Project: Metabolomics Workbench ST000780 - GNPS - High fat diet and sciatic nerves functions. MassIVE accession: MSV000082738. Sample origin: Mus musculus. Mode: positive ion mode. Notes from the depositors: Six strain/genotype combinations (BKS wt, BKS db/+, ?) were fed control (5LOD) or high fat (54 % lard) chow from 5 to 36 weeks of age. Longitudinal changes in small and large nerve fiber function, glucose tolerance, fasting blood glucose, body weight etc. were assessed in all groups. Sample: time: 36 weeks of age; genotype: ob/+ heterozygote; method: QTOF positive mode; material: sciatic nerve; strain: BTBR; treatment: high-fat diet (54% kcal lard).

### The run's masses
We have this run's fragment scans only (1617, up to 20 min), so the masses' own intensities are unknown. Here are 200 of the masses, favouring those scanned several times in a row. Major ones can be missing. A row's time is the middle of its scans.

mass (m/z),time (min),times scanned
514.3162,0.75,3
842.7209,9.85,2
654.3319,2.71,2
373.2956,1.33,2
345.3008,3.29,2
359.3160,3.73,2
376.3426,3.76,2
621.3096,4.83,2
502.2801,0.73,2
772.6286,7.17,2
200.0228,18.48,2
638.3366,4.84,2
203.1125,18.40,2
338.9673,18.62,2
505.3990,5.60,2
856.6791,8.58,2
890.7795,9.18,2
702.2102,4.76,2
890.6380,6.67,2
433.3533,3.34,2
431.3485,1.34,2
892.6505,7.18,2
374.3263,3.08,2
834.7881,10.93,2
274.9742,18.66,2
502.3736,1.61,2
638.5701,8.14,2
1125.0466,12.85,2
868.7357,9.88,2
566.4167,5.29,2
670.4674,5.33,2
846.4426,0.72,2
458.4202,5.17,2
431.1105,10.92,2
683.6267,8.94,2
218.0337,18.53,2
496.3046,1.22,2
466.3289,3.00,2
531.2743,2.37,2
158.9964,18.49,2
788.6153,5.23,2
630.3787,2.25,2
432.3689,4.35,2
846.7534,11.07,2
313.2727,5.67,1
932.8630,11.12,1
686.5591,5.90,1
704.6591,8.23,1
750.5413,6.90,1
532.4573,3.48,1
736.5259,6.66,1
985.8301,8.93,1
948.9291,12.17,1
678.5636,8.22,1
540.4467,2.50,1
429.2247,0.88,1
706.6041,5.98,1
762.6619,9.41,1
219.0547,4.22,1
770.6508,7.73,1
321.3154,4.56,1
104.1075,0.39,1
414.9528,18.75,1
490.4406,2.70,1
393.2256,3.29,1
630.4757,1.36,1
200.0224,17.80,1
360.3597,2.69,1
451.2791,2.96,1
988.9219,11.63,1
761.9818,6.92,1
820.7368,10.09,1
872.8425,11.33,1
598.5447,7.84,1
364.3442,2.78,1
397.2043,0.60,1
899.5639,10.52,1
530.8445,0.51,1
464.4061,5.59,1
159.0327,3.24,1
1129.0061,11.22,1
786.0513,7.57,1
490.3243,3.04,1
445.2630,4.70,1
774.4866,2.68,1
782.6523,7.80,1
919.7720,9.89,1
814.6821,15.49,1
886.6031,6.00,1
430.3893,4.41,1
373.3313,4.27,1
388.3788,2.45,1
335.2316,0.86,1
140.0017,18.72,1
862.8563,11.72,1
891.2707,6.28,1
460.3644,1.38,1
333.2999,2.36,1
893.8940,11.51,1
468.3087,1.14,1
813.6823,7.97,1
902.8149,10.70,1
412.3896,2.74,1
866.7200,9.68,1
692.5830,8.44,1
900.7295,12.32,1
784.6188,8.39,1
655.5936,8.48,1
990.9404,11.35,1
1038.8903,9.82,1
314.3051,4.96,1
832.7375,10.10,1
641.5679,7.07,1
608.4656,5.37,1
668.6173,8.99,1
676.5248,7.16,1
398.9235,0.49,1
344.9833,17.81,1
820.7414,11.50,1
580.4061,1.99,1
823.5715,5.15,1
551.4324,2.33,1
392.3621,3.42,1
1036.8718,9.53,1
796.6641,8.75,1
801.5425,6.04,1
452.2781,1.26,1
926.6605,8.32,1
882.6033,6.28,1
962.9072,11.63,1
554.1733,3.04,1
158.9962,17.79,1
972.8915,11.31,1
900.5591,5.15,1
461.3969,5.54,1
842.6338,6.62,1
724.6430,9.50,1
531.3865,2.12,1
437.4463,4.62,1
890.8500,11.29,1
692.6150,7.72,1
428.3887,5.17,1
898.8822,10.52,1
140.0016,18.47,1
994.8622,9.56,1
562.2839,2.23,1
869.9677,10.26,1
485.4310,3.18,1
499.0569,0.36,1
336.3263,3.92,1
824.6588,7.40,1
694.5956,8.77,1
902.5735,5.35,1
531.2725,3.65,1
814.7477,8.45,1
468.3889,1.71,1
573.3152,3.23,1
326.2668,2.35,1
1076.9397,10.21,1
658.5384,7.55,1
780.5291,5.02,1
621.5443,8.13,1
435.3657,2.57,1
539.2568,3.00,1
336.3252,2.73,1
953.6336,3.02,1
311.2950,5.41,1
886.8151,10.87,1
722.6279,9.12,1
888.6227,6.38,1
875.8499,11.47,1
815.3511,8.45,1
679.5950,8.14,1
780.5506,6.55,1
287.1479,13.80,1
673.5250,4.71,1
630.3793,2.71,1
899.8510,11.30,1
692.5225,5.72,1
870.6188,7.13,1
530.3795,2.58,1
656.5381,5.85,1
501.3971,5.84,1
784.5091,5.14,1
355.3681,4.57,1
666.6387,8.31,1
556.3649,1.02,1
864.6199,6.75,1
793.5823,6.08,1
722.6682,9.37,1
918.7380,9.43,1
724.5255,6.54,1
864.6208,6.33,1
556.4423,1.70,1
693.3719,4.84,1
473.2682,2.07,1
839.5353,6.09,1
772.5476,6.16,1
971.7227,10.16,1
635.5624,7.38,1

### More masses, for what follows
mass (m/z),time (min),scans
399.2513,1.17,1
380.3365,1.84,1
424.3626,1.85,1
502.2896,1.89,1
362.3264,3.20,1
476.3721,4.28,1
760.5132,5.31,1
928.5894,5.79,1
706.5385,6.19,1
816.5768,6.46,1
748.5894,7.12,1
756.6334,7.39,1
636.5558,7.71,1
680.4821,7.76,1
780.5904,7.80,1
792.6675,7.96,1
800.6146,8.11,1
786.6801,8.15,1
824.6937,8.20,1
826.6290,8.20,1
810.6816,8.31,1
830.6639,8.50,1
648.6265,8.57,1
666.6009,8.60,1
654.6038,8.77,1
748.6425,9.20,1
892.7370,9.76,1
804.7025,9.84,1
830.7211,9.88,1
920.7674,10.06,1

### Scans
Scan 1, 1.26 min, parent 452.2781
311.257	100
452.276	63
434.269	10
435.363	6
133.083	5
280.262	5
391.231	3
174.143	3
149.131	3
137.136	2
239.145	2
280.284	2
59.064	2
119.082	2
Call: Fragments are those of a lysophosphatidylethanolamine. Mass fits LPE 16:1, C21H42NO7P, as [M+H]+.
Fragment ions: 280.262 = C18H34NO+ | 311.257 = C19H35O3+ | 434.269 = C21H41NO6P+ | 452.276 = C21H43NO7P+ precursor

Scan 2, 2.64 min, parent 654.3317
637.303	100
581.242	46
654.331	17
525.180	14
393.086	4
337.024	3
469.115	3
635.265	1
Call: Tentatively CC(C)(C)c1ccc(OP2(=O)OCC3(CO2)COP(=O)(Oc2ccc(C(C)(C)C)cc2C(C)(C)C)OC3)c(C(C)(C)C)c1 (C33H50O8P2, [M+NH4]+).
Chance of each structure for C33H50O8P2 [M+NH4]+: CC(C)(C)c1ccc(OP2(=O)OCC3(CO2)COP(=O)(Oc2ccc(C(C)(C)C)cc2C(C)(C)C)OC3)c(C(C)(C)C)c1, p=63% | something else, p=37%
Fragment ions: 393.086 = C15H23O8P2+ | 525.180 = C25H35O8P2+ | 581.242 = C29H43O8P2+ | 637.303 = C33H51O8P2+ | 654.331 = C33H54NO8P2+ precursor

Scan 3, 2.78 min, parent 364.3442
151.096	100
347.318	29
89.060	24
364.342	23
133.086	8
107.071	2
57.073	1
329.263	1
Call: [M+NH4]+ of C20H42O4; probably 2-[2-(2-tetradecoxyethoxy)ethoxy]ethanol, CCCCCCCCCCCCCCOCCOCCOCCO or a near isomer. Likely class: Organooxygen compounds.
Fragment ions: 151.096 = C6H15O4+ | 347.318 = C20H43O4+ | 364.342 = C20H46NO4+ precursor

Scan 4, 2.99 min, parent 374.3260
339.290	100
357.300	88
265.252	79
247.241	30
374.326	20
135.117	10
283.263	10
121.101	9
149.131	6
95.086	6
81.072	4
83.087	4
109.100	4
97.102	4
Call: [M+NH4]+ of MG 18:1, C21H40O4.
Fragment ions: 95.086 = C7H11+ | 121.101 = C9H13+ | 135.117 = C10H15+ | 247.241 = C18H31+ | 265.252 = C18H33O+ | 283.263 = C18H35O2+ | 339.290 = C21H39O3+ | 357.300 = C21H41O4+ | 374.326 = C21H44NO4+ precursor

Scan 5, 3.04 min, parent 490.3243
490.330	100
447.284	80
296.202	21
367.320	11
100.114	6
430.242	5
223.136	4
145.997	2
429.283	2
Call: Probably LPE O-18:0, C23H50NO6P, as [M+Na]+.
Fragment ions: 296.202 = C13H31NO4P+ | 367.320 = C21H44NaO3+ | 447.284 = C21H45NaO6P+ | 490.330 = C23H50NNaO6P+ precursor

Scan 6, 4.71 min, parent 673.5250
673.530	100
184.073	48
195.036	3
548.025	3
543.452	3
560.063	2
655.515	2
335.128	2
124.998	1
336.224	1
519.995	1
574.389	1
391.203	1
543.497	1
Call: Fragments are those of a sphingomyelin. Mass fits SM 32:2;O2, C37H73N2O6P, as [M+H]+. Only the total of carbons and double bonds is known.
Fragment ions: 184.073 = C5H15NO4P+ | 655.515 = C37H72N2O5P+ | 673.530 = C37H74N2O6P+ precursor

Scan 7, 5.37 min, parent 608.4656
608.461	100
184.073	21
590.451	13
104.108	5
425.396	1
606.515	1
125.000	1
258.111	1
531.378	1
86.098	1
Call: lysophosphatidylcholine; LPC 24:0; C32H66NO7P; [M+H]+. Branching and the place of the chain on the backbone are not determined.
Fragment ions: 104.108 = C5H14NO+ | 184.073 = C5H15NO4P+ | 608.461 = C32H67NO7P+ precursor

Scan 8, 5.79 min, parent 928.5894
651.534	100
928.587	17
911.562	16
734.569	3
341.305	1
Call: A weak lead: PI 40:6, C49H83O13P, [M+NH4]+.
Fragment ions: 911.562 = C49H84O13P+ | 928.587 = C49H87NO13P+ precursor

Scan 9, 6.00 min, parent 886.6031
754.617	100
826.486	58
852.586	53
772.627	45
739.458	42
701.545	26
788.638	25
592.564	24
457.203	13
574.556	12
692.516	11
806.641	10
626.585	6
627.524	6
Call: Probably SHexCer 40:1;O2, C46H89NO11S, as [M+Na]+.
Fragment ions: 626.585 = C40H77NNaO2+ | 627.524 = C37H71O7+ | 692.516 = C37H74NO8S+ | 788.638 = C46H87NNaO7+ | 806.641 = C44H88NO11+

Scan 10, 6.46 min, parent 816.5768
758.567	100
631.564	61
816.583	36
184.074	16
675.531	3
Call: Probably PS 38:2, C44H82NO10P, as [M+H]+. A better scan would help confirm this.
Fragment ions: 184.074 = C5H15NO4P+ | 631.564 = C41H75O4+ | 758.567 = C42H81NO8P+ | 816.583 = C44H83NO10P+ precursor

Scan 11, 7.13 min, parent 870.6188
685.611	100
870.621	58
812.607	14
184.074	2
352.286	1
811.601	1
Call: Lipid: PS 42:3 (C48H88NO10P, [M+H]+).

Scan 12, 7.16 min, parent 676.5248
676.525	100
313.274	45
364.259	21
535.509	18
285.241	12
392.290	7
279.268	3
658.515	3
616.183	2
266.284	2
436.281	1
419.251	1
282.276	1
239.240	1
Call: [M+H]+ of C37H74NO7P. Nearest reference: PE O-32:1; the fit is partial. (ether phosphatidylethanolamine).
Fragment ions: 266.284 = C18H36N+ | 285.241 = C17H33O3+ | 313.274 = C19H37O3+ | 364.259 = C18H39NO4P+ | 392.290 = C20H43NO4P+ | 676.525 = C37H75NO7P+ precursor

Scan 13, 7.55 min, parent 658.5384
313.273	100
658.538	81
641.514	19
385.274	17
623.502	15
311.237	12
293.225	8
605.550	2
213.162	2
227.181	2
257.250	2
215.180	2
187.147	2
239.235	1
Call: Level 3: DG 16:0_22:6 | C41H68O5 | [M+NH4]+.
Fragment ions: 293.225 = C22H29+ | 311.237 = C22H31O+ | 313.273 = C19H37O3+ | 385.274 = C25H37O3+ | 623.502 = C41H67O4+ | 641.514 = C41H69O5+ | 658.538 = C41H72NO5+ precursor

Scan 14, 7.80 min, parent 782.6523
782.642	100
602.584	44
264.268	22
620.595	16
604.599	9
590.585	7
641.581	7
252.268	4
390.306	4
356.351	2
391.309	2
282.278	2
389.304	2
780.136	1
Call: Level 3: HexCer 18:1;O2/22:1 | C46H87NO8 | [M+H]+. Double-bond positions are not determined.
Fragment ions: 252.268 = C17H34N+ | 264.268 = C18H34N+ | 282.278 = C18H36NO+ | 356.351 = C22H46NO2+ | 389.304 = C25H41O3+ | 590.585 = C39H76NO2+ | 602.584 = C40H76NO2+ | 604.599 = C44H76+• | 620.595 = C40H78NO3+

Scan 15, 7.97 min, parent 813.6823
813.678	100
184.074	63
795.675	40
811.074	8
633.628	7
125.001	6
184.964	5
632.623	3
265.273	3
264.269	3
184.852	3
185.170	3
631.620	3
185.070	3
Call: Fragments are those of a sphingomyelin. Mass fits SM 42:2;O2, C47H93N2O6P, as [M+H]+.
Fragment ions: 125.001 = C2H6O4P+ | 184.074 = C5H15NO4P+ | 264.269 = C18H34N+ | 633.628 = C41H81N2O2+ | 795.675 = C47H92N2O5P+ | 813.678 = C47H94N2O6P+ precursor

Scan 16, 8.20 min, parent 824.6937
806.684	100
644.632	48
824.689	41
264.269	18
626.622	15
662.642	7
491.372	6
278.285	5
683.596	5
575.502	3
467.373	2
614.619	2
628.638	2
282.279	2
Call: [M+H]+ of HexCer 43:2;O2, C49H93NO8.
Fragment ions: 264.269 = C18H34N+ | 278.285 = C19H36N+ | 644.632 = C43H82NO2+ | 662.642 = C43H84NO3+ | 806.684 = C49H92NO7+

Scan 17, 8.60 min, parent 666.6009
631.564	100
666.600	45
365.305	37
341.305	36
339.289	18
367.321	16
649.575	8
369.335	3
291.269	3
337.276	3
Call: DG 38:2, C41H76O5, [M+NH4]+; diacylglycerol by its class-specific fragments.
Fragment ions: 339.289 = C21H39O3+ | 341.305 = C21H41O3+ | 365.305 = C23H41O3+ | 367.321 = C23H43O3+ | 631.564 = C41H75O4+ | 649.575 = C41H77O5+ | 666.600 = C41H80NO5+ precursor

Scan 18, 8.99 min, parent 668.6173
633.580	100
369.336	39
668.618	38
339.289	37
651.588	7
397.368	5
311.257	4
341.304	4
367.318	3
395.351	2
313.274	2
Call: Level 3: DG 18:1_20:0 | C41H78O5 | [M+NH4]+.
Fragment ions: 339.289 = C21H39O3+ | 369.336 = C23H45O3+ | 397.368 = C25H49O3+ | 633.580 = C41H77O4+ | 668.618 = C41H82NO5+ precursor

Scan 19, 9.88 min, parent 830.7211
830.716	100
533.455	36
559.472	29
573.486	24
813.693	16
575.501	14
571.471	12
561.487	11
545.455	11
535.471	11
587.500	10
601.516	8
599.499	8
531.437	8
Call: [M+NH4]+ of TG 49:4, C52H92O6 (rule-based lipid annotation).
Fragment ions: 533.455 = C34H61O4+ | 535.471 = C34H63O4+ | 545.455 = C35H61O4+ | 559.472 = C36H63O4+ | 561.487 = C36H65O4+ | 571.471 = C37H63O4+ | 573.486 = C37H65O4+ | 575.501 = C37H67O4+ | 601.516 = C39H69O4+ | 813.693 = C52H93O6+ | 830.716 = C52H96NO6+ precursor

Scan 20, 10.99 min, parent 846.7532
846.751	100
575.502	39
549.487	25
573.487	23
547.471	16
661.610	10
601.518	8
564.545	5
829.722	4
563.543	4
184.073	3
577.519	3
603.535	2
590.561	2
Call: Lipid: TG 50:3 (C53H96O6, [M+NH4]+).
Fragment ions: 547.471 = C35H63O4+ | 549.487 = C35H65O4+ | 563.543 = C37H71O3+ | 573.487 = C37H65O4+ | 575.502 = C37H67O4+ | 577.519 = C37H69O4+ | 601.518 = C39H69O4+ | 603.535 = C39H71O4+ | 661.610 = C43H81O4+ | 846.751 = C53H100NO6+ precursor

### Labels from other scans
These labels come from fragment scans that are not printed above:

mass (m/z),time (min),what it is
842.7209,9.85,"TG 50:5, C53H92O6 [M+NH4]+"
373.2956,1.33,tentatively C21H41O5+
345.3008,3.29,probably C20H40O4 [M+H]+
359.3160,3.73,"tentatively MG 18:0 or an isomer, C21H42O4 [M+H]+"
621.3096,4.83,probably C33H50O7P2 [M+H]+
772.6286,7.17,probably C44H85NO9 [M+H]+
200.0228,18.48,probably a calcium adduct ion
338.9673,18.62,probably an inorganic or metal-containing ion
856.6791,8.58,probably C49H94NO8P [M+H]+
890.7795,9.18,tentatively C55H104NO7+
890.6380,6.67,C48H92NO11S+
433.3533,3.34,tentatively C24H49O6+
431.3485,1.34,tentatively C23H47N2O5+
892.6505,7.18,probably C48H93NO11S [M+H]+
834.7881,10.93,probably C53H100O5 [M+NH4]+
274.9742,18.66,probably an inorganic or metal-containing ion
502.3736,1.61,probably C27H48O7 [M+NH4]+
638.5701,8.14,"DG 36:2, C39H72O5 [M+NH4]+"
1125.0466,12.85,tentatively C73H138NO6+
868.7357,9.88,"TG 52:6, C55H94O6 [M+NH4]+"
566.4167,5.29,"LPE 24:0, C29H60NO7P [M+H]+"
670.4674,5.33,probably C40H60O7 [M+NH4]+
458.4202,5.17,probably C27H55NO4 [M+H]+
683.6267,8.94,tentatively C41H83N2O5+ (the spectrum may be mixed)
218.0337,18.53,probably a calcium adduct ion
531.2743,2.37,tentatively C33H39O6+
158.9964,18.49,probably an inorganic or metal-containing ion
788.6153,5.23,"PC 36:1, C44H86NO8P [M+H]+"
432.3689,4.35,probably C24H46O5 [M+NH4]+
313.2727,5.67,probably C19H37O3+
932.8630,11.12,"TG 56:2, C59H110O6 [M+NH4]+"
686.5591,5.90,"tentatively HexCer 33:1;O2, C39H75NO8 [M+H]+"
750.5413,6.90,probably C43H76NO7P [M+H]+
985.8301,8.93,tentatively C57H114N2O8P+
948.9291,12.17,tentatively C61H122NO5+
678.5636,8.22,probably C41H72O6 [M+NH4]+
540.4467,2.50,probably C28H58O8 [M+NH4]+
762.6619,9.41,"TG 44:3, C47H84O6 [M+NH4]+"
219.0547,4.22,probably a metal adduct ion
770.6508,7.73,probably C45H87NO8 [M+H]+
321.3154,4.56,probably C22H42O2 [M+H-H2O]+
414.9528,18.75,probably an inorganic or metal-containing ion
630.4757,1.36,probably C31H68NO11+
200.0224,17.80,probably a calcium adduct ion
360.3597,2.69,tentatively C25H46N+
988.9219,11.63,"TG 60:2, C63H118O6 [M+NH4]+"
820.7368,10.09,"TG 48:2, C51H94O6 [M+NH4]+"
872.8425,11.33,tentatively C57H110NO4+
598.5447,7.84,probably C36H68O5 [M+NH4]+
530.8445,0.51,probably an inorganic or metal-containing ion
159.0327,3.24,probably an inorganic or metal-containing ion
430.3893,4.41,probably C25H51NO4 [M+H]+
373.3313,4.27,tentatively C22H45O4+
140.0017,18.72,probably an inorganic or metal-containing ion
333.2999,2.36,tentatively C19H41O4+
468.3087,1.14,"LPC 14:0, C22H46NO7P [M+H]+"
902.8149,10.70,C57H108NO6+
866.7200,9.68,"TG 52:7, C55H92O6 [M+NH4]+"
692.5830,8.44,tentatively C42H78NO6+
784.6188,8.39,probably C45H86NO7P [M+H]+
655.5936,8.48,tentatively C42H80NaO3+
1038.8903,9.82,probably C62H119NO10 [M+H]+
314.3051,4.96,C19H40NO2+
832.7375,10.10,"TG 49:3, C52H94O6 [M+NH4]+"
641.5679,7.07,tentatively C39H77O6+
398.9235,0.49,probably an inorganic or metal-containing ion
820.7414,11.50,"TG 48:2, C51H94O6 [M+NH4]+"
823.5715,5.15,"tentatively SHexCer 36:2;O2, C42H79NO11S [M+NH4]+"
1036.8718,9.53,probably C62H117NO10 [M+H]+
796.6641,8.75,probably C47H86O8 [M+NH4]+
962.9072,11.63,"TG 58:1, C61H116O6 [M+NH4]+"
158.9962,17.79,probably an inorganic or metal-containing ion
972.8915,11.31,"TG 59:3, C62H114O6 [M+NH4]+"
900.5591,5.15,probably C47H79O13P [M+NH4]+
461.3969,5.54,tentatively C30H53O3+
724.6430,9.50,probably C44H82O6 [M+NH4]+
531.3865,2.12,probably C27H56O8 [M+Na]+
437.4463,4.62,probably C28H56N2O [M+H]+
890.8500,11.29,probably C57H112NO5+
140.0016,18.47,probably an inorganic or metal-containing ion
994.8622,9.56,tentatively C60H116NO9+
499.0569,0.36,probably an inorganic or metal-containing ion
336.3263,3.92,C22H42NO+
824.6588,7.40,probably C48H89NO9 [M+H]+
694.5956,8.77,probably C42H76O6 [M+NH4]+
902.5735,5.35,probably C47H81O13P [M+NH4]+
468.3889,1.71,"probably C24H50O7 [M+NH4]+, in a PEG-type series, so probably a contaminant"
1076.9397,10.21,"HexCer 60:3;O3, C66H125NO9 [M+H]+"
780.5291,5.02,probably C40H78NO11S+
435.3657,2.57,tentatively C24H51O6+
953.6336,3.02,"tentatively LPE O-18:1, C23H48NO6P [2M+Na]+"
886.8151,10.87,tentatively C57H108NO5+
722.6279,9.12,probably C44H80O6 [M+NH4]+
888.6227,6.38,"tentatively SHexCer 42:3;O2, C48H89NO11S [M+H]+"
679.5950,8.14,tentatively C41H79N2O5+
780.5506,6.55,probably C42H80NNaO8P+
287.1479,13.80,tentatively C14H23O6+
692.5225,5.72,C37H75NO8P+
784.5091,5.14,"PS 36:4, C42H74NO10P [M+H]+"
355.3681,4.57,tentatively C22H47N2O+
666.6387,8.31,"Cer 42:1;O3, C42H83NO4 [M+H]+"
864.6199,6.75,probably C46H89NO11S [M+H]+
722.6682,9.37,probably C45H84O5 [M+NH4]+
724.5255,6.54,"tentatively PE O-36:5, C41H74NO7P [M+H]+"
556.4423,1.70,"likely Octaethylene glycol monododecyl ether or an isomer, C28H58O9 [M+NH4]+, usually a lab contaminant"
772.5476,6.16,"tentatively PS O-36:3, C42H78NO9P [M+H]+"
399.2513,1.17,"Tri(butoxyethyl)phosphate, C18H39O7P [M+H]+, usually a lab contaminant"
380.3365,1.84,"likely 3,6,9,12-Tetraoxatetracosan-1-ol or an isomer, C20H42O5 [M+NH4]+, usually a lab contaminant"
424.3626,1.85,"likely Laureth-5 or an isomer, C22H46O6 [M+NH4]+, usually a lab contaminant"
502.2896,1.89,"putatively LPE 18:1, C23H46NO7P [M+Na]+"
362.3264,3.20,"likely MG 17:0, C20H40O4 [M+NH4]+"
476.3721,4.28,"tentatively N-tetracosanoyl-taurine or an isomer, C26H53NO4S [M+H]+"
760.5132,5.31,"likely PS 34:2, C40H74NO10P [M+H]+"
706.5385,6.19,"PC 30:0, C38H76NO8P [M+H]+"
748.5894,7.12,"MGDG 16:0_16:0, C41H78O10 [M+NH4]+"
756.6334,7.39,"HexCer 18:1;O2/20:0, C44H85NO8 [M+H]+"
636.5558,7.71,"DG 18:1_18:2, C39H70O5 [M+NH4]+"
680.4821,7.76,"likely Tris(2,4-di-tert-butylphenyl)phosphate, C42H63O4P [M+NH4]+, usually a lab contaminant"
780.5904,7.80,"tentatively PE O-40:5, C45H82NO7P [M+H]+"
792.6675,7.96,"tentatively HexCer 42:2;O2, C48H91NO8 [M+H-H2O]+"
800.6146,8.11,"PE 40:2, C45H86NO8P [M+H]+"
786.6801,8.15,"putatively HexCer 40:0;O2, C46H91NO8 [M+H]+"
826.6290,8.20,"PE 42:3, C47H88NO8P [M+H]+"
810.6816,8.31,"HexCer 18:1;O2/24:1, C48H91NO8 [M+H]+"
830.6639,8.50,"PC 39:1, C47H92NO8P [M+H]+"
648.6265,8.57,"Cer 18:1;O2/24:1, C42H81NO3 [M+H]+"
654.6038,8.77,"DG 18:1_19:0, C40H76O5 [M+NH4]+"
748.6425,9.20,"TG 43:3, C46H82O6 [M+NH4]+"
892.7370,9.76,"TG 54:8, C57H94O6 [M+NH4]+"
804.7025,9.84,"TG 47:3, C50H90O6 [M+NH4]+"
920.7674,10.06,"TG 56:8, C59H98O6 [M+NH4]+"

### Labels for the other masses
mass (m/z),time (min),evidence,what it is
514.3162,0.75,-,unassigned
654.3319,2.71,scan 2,"tentatively CC(C)(C)c1ccc(OP2(=O)OCC3(CO2)COP(=O)(Oc2ccc(C(C)(C)C)cc2C(C)(C)C)OC3)c(C(C)(C)C)c1, C33H50O8P2 [M+NH4]+, usually a lab contaminant"
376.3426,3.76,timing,probably [M+NH4]+ of the molecule that gives 359.3160 (tentatively MG 18:0 or an isomer)
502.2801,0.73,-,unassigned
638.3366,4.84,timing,probably [M+NH4]+ of the molecule that gives 621.3096 (C33H50O7P2)
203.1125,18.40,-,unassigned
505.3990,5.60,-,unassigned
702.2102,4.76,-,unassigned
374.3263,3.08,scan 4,"MG 18:1, C21H40O4 [M+NH4]+"
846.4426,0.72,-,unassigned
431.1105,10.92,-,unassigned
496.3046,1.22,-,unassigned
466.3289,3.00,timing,probably [M+H]+ of the molecule that gives 953.6336 (tentatively LPE O-18:1)
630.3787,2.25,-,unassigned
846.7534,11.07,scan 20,"TG 50:3, C53H96O6 [M+NH4]+"
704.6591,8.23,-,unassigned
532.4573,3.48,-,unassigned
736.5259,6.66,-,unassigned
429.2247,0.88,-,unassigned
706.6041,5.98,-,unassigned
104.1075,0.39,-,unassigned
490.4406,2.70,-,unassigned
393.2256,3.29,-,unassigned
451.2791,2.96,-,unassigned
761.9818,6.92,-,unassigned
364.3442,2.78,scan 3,"likely 2-[2-(2-tetradecoxyethoxy)ethoxy]ethanol or an isomer, C20H42O4 [M+NH4]+, usually a lab contaminant"
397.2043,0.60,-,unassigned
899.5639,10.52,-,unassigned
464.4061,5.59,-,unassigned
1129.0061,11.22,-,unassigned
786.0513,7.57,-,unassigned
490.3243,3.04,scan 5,"likely LPE O-18:0, C23H50NO6P [M+Na]+"
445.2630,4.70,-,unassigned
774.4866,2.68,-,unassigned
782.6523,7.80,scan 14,"HexCer 18:1;O2/22:1, C46H87NO8 [M+H]+"
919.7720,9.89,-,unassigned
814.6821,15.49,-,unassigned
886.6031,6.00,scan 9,"likely SHexCer 40:1;O2, C46H89NO11S [M+Na]+"
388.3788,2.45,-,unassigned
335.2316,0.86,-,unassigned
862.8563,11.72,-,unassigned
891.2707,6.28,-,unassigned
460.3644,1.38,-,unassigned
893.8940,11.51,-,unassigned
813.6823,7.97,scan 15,"SM 42:2;O2, C47H93N2O6P [M+H]+"
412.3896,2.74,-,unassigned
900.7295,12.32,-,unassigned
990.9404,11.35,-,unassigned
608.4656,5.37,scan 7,"LPC 24:0, C32H66NO7P [M+H]+"
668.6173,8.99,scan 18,"DG 18:1_20:0, C41H78O5 [M+NH4]+"
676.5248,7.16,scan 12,"tentatively PE O-32:1 or an isomer, C37H74NO7P [M+H]+"
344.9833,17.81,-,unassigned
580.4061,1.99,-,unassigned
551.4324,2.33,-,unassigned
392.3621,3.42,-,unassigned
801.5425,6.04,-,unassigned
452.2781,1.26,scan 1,"LPE 16:1, C21H42NO7P [M+H]+"
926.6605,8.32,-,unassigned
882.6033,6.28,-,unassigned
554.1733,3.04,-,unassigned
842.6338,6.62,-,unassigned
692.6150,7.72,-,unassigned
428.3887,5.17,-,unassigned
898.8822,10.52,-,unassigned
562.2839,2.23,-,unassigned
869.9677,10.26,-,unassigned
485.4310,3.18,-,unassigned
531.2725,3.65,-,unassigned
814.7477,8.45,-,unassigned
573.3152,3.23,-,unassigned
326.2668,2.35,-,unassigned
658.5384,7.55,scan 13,"DG 16:0_22:6, C41H68O5 [M+NH4]+"
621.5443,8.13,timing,probably [M+H]+ of the molecule that gives 638.5701 (DG 36:2)
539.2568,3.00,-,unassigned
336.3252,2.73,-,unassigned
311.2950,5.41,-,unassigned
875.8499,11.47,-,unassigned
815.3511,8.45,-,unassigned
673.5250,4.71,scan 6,"SM 32:2;O2, C37H73N2O6P [M+H]+"
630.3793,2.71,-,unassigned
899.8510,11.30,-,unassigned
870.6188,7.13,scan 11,"PS 42:3, C48H88NO10P [M+H]+"
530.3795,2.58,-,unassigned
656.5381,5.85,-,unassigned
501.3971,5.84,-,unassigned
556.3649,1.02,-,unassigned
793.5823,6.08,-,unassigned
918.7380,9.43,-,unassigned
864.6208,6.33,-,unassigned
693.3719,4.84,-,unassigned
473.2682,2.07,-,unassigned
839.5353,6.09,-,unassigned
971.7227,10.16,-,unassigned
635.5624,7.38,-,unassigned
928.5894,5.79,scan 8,"tentatively PI 40:6, C49H83O13P [M+NH4]+"
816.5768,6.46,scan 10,"likely PS 38:2, C44H82NO10P [M+H]+"
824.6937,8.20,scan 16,"HexCer 43:2;O2, C49H93NO8 [M+H]+"
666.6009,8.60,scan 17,"DG 38:2, C41H76O5 [M+NH4]+"
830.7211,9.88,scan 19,"TG 49:4, C52H92O6 [M+NH4]+"

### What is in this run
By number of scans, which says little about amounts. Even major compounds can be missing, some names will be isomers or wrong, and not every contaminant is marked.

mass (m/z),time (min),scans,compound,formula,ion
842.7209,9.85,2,TG 50:5,C53H92O6,[M+NH4]+
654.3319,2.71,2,"tentatively CC(C)(C)c1ccc(OP2(=O)OCC3(CO2)COP(=O)(Oc2ccc(C(C)(C)C)cc2C(C)(C)C)OC3)c(C(C)(C)C)c1, usually a lab contaminant",C33H50O8P2,[M+NH4]+
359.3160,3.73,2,tentatively MG 18:0 or an isomer,C21H42O4,[M+H]+
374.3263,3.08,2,MG 18:1,C21H40O4,[M+NH4]+
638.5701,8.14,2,DG 36:2,C39H72O5,[M+NH4]+
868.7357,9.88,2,TG 52:6,C55H94O6,[M+NH4]+
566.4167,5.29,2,LPE 24:0,C29H60NO7P,[M+H]+
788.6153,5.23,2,PC 36:1,C44H86NO8P,[M+H]+
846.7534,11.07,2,TG 50:3,C53H96O6,[M+NH4]+
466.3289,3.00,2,tentatively LPE O-18:1,C23H48NO6P,probably [M+H]+
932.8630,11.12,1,TG 56:2,C59H110O6,[M+NH4]+
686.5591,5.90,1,tentatively HexCer 33:1;O2,C39H75NO8,[M+H]+
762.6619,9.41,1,TG 44:3,C47H84O6,[M+NH4]+
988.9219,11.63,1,TG 60:2,C63H118O6,[M+NH4]+
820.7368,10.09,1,TG 48:2,C51H94O6,[M+NH4]+
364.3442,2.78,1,"likely 2-[2-(2-tetradecoxyethoxy)ethoxy]ethanol or an isomer, usually a lab contaminant",C20H42O4,[M+NH4]+
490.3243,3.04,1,likely LPE O-18:0,C23H50NO6P,[M+Na]+
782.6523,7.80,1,HexCer 18:1;O2/22:1,C46H87NO8,[M+H]+
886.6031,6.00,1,likely SHexCer 40:1;O2,C46H89NO11S,[M+Na]+
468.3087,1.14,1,LPC 14:0,C22H46NO7P,[M+H]+
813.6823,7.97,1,SM 42:2;O2,C47H93N2O6P,[M+H]+
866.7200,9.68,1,TG 52:7,C55H92O6,[M+NH4]+
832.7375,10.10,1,TG 49:3,C52H94O6,[M+NH4]+
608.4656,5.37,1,LPC 24:0,C32H66NO7P,[M+H]+
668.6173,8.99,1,DG 18:1_20:0,C41H78O5,[M+NH4]+
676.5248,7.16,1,tentatively PE O-32:1 or an isomer,C37H74NO7P,[M+H]+
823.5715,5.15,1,tentatively SHexCer 36:2;O2,C42H79NO11S,[M+NH4]+
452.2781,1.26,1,LPE 16:1,C21H42NO7P,[M+H]+
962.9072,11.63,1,TG 58:1,C61H116O6,[M+NH4]+
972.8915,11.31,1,TG 59:3,C62H114O6,[M+NH4]+
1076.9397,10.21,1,HexCer 60:3;O3,C66H125NO9,[M+H]+
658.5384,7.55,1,DG 16:0_22:6,C41H68O5,[M+NH4]+
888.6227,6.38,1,tentatively SHexCer 42:3;O2,C48H89NO11S,[M+H]+
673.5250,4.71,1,SM 32:2;O2,C37H73N2O6P,[M+H]+
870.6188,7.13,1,PS 42:3,C48H88NO10P,[M+H]+
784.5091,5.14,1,PS 36:4,C42H74NO10P,[M+H]+
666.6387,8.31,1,Cer 42:1;O3,C42H83NO4,[M+H]+
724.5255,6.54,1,tentatively PE O-36:5,C41H74NO7P,[M+H]+
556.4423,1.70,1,"likely Octaethylene glycol monododecyl ether or an isomer, usually a lab contaminant",C28H58O9,[M+NH4]+
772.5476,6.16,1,tentatively PS O-36:3,C42H78NO9P,[M+H]+
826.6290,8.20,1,PE 42:3,C47H88NO8P,[M+H]+
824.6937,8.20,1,HexCer 43:2;O2,C49H93NO8,[M+H]+
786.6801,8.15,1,putatively HexCer 40:0;O2,C46H91NO8,[M+H]+
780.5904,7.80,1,tentatively PE O-40:5,C45H82NO7P,[M+H]+
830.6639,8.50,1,PC 39:1,C47H92NO8P,[M+H]+
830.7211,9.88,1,TG 49:4,C52H92O6,[M+NH4]+
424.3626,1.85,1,"likely Laureth-5 or an isomer, usually a lab contaminant",C22H46O6,[M+NH4]+
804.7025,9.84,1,TG 47:3,C50H90O6,[M+NH4]+
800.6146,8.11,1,PE 40:2,C45H86NO8P,[M+H]+
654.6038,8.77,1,DG 18:1_19:0,C40H76O5,[M+NH4]+
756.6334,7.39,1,HexCer 18:1;O2/20:0,C44H85NO8,[M+H]+
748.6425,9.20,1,TG 43:3,C46H82O6,[M+NH4]+
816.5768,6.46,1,likely PS 38:2,C44H82NO10P,[M+H]+
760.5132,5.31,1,likely PS 34:2,C40H74NO10P,[M+H]+
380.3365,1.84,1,"likely 3,6,9,12-Tetraoxatetracosan-1-ol or an isomer, usually a lab contaminant",C20H42O5,[M+NH4]+
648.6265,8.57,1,Cer 18:1;O2/24:1,C42H81NO3,[M+H]+
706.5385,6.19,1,PC 30:0,C38H76NO8P,[M+H]+
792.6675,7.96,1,tentatively HexCer 42:2;O2,C48H91NO8,[M+H-H2O]+
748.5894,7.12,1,MGDG 16:0_16:0,C41H78O10,[M+NH4]+
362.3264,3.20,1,likely MG 17:0,C20H40O4,[M+NH4]+
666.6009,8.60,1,DG 38:2,C41H76O5,[M+NH4]+
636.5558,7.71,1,DG 18:1_18:2,C39H70O5,[M+NH4]+
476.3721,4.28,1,tentatively N-tetracosanoyl-taurine or an isomer,C26H53NO4S,[M+H]+
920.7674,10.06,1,TG 56:8,C59H98O6,[M+NH4]+
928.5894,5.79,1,tentatively PI 40:6,C49H83O13P,[M+NH4]+
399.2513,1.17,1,"Tri(butoxyethyl)phosphate, usually a lab contaminant",C18H39O7P,[M+H]+
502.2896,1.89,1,putatively LPE 18:1,C23H46NO7P,[M+Na]+
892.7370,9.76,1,TG 54:8,C57H94O6,[M+NH4]+
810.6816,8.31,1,HexCer 18:1;O2/24:1,C48H91NO8,[M+H]+
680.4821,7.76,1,"likely Tris(2,4-di-tert-butylphenyl)phosphate, usually a lab contaminant",C42H63O4P,[M+NH4]+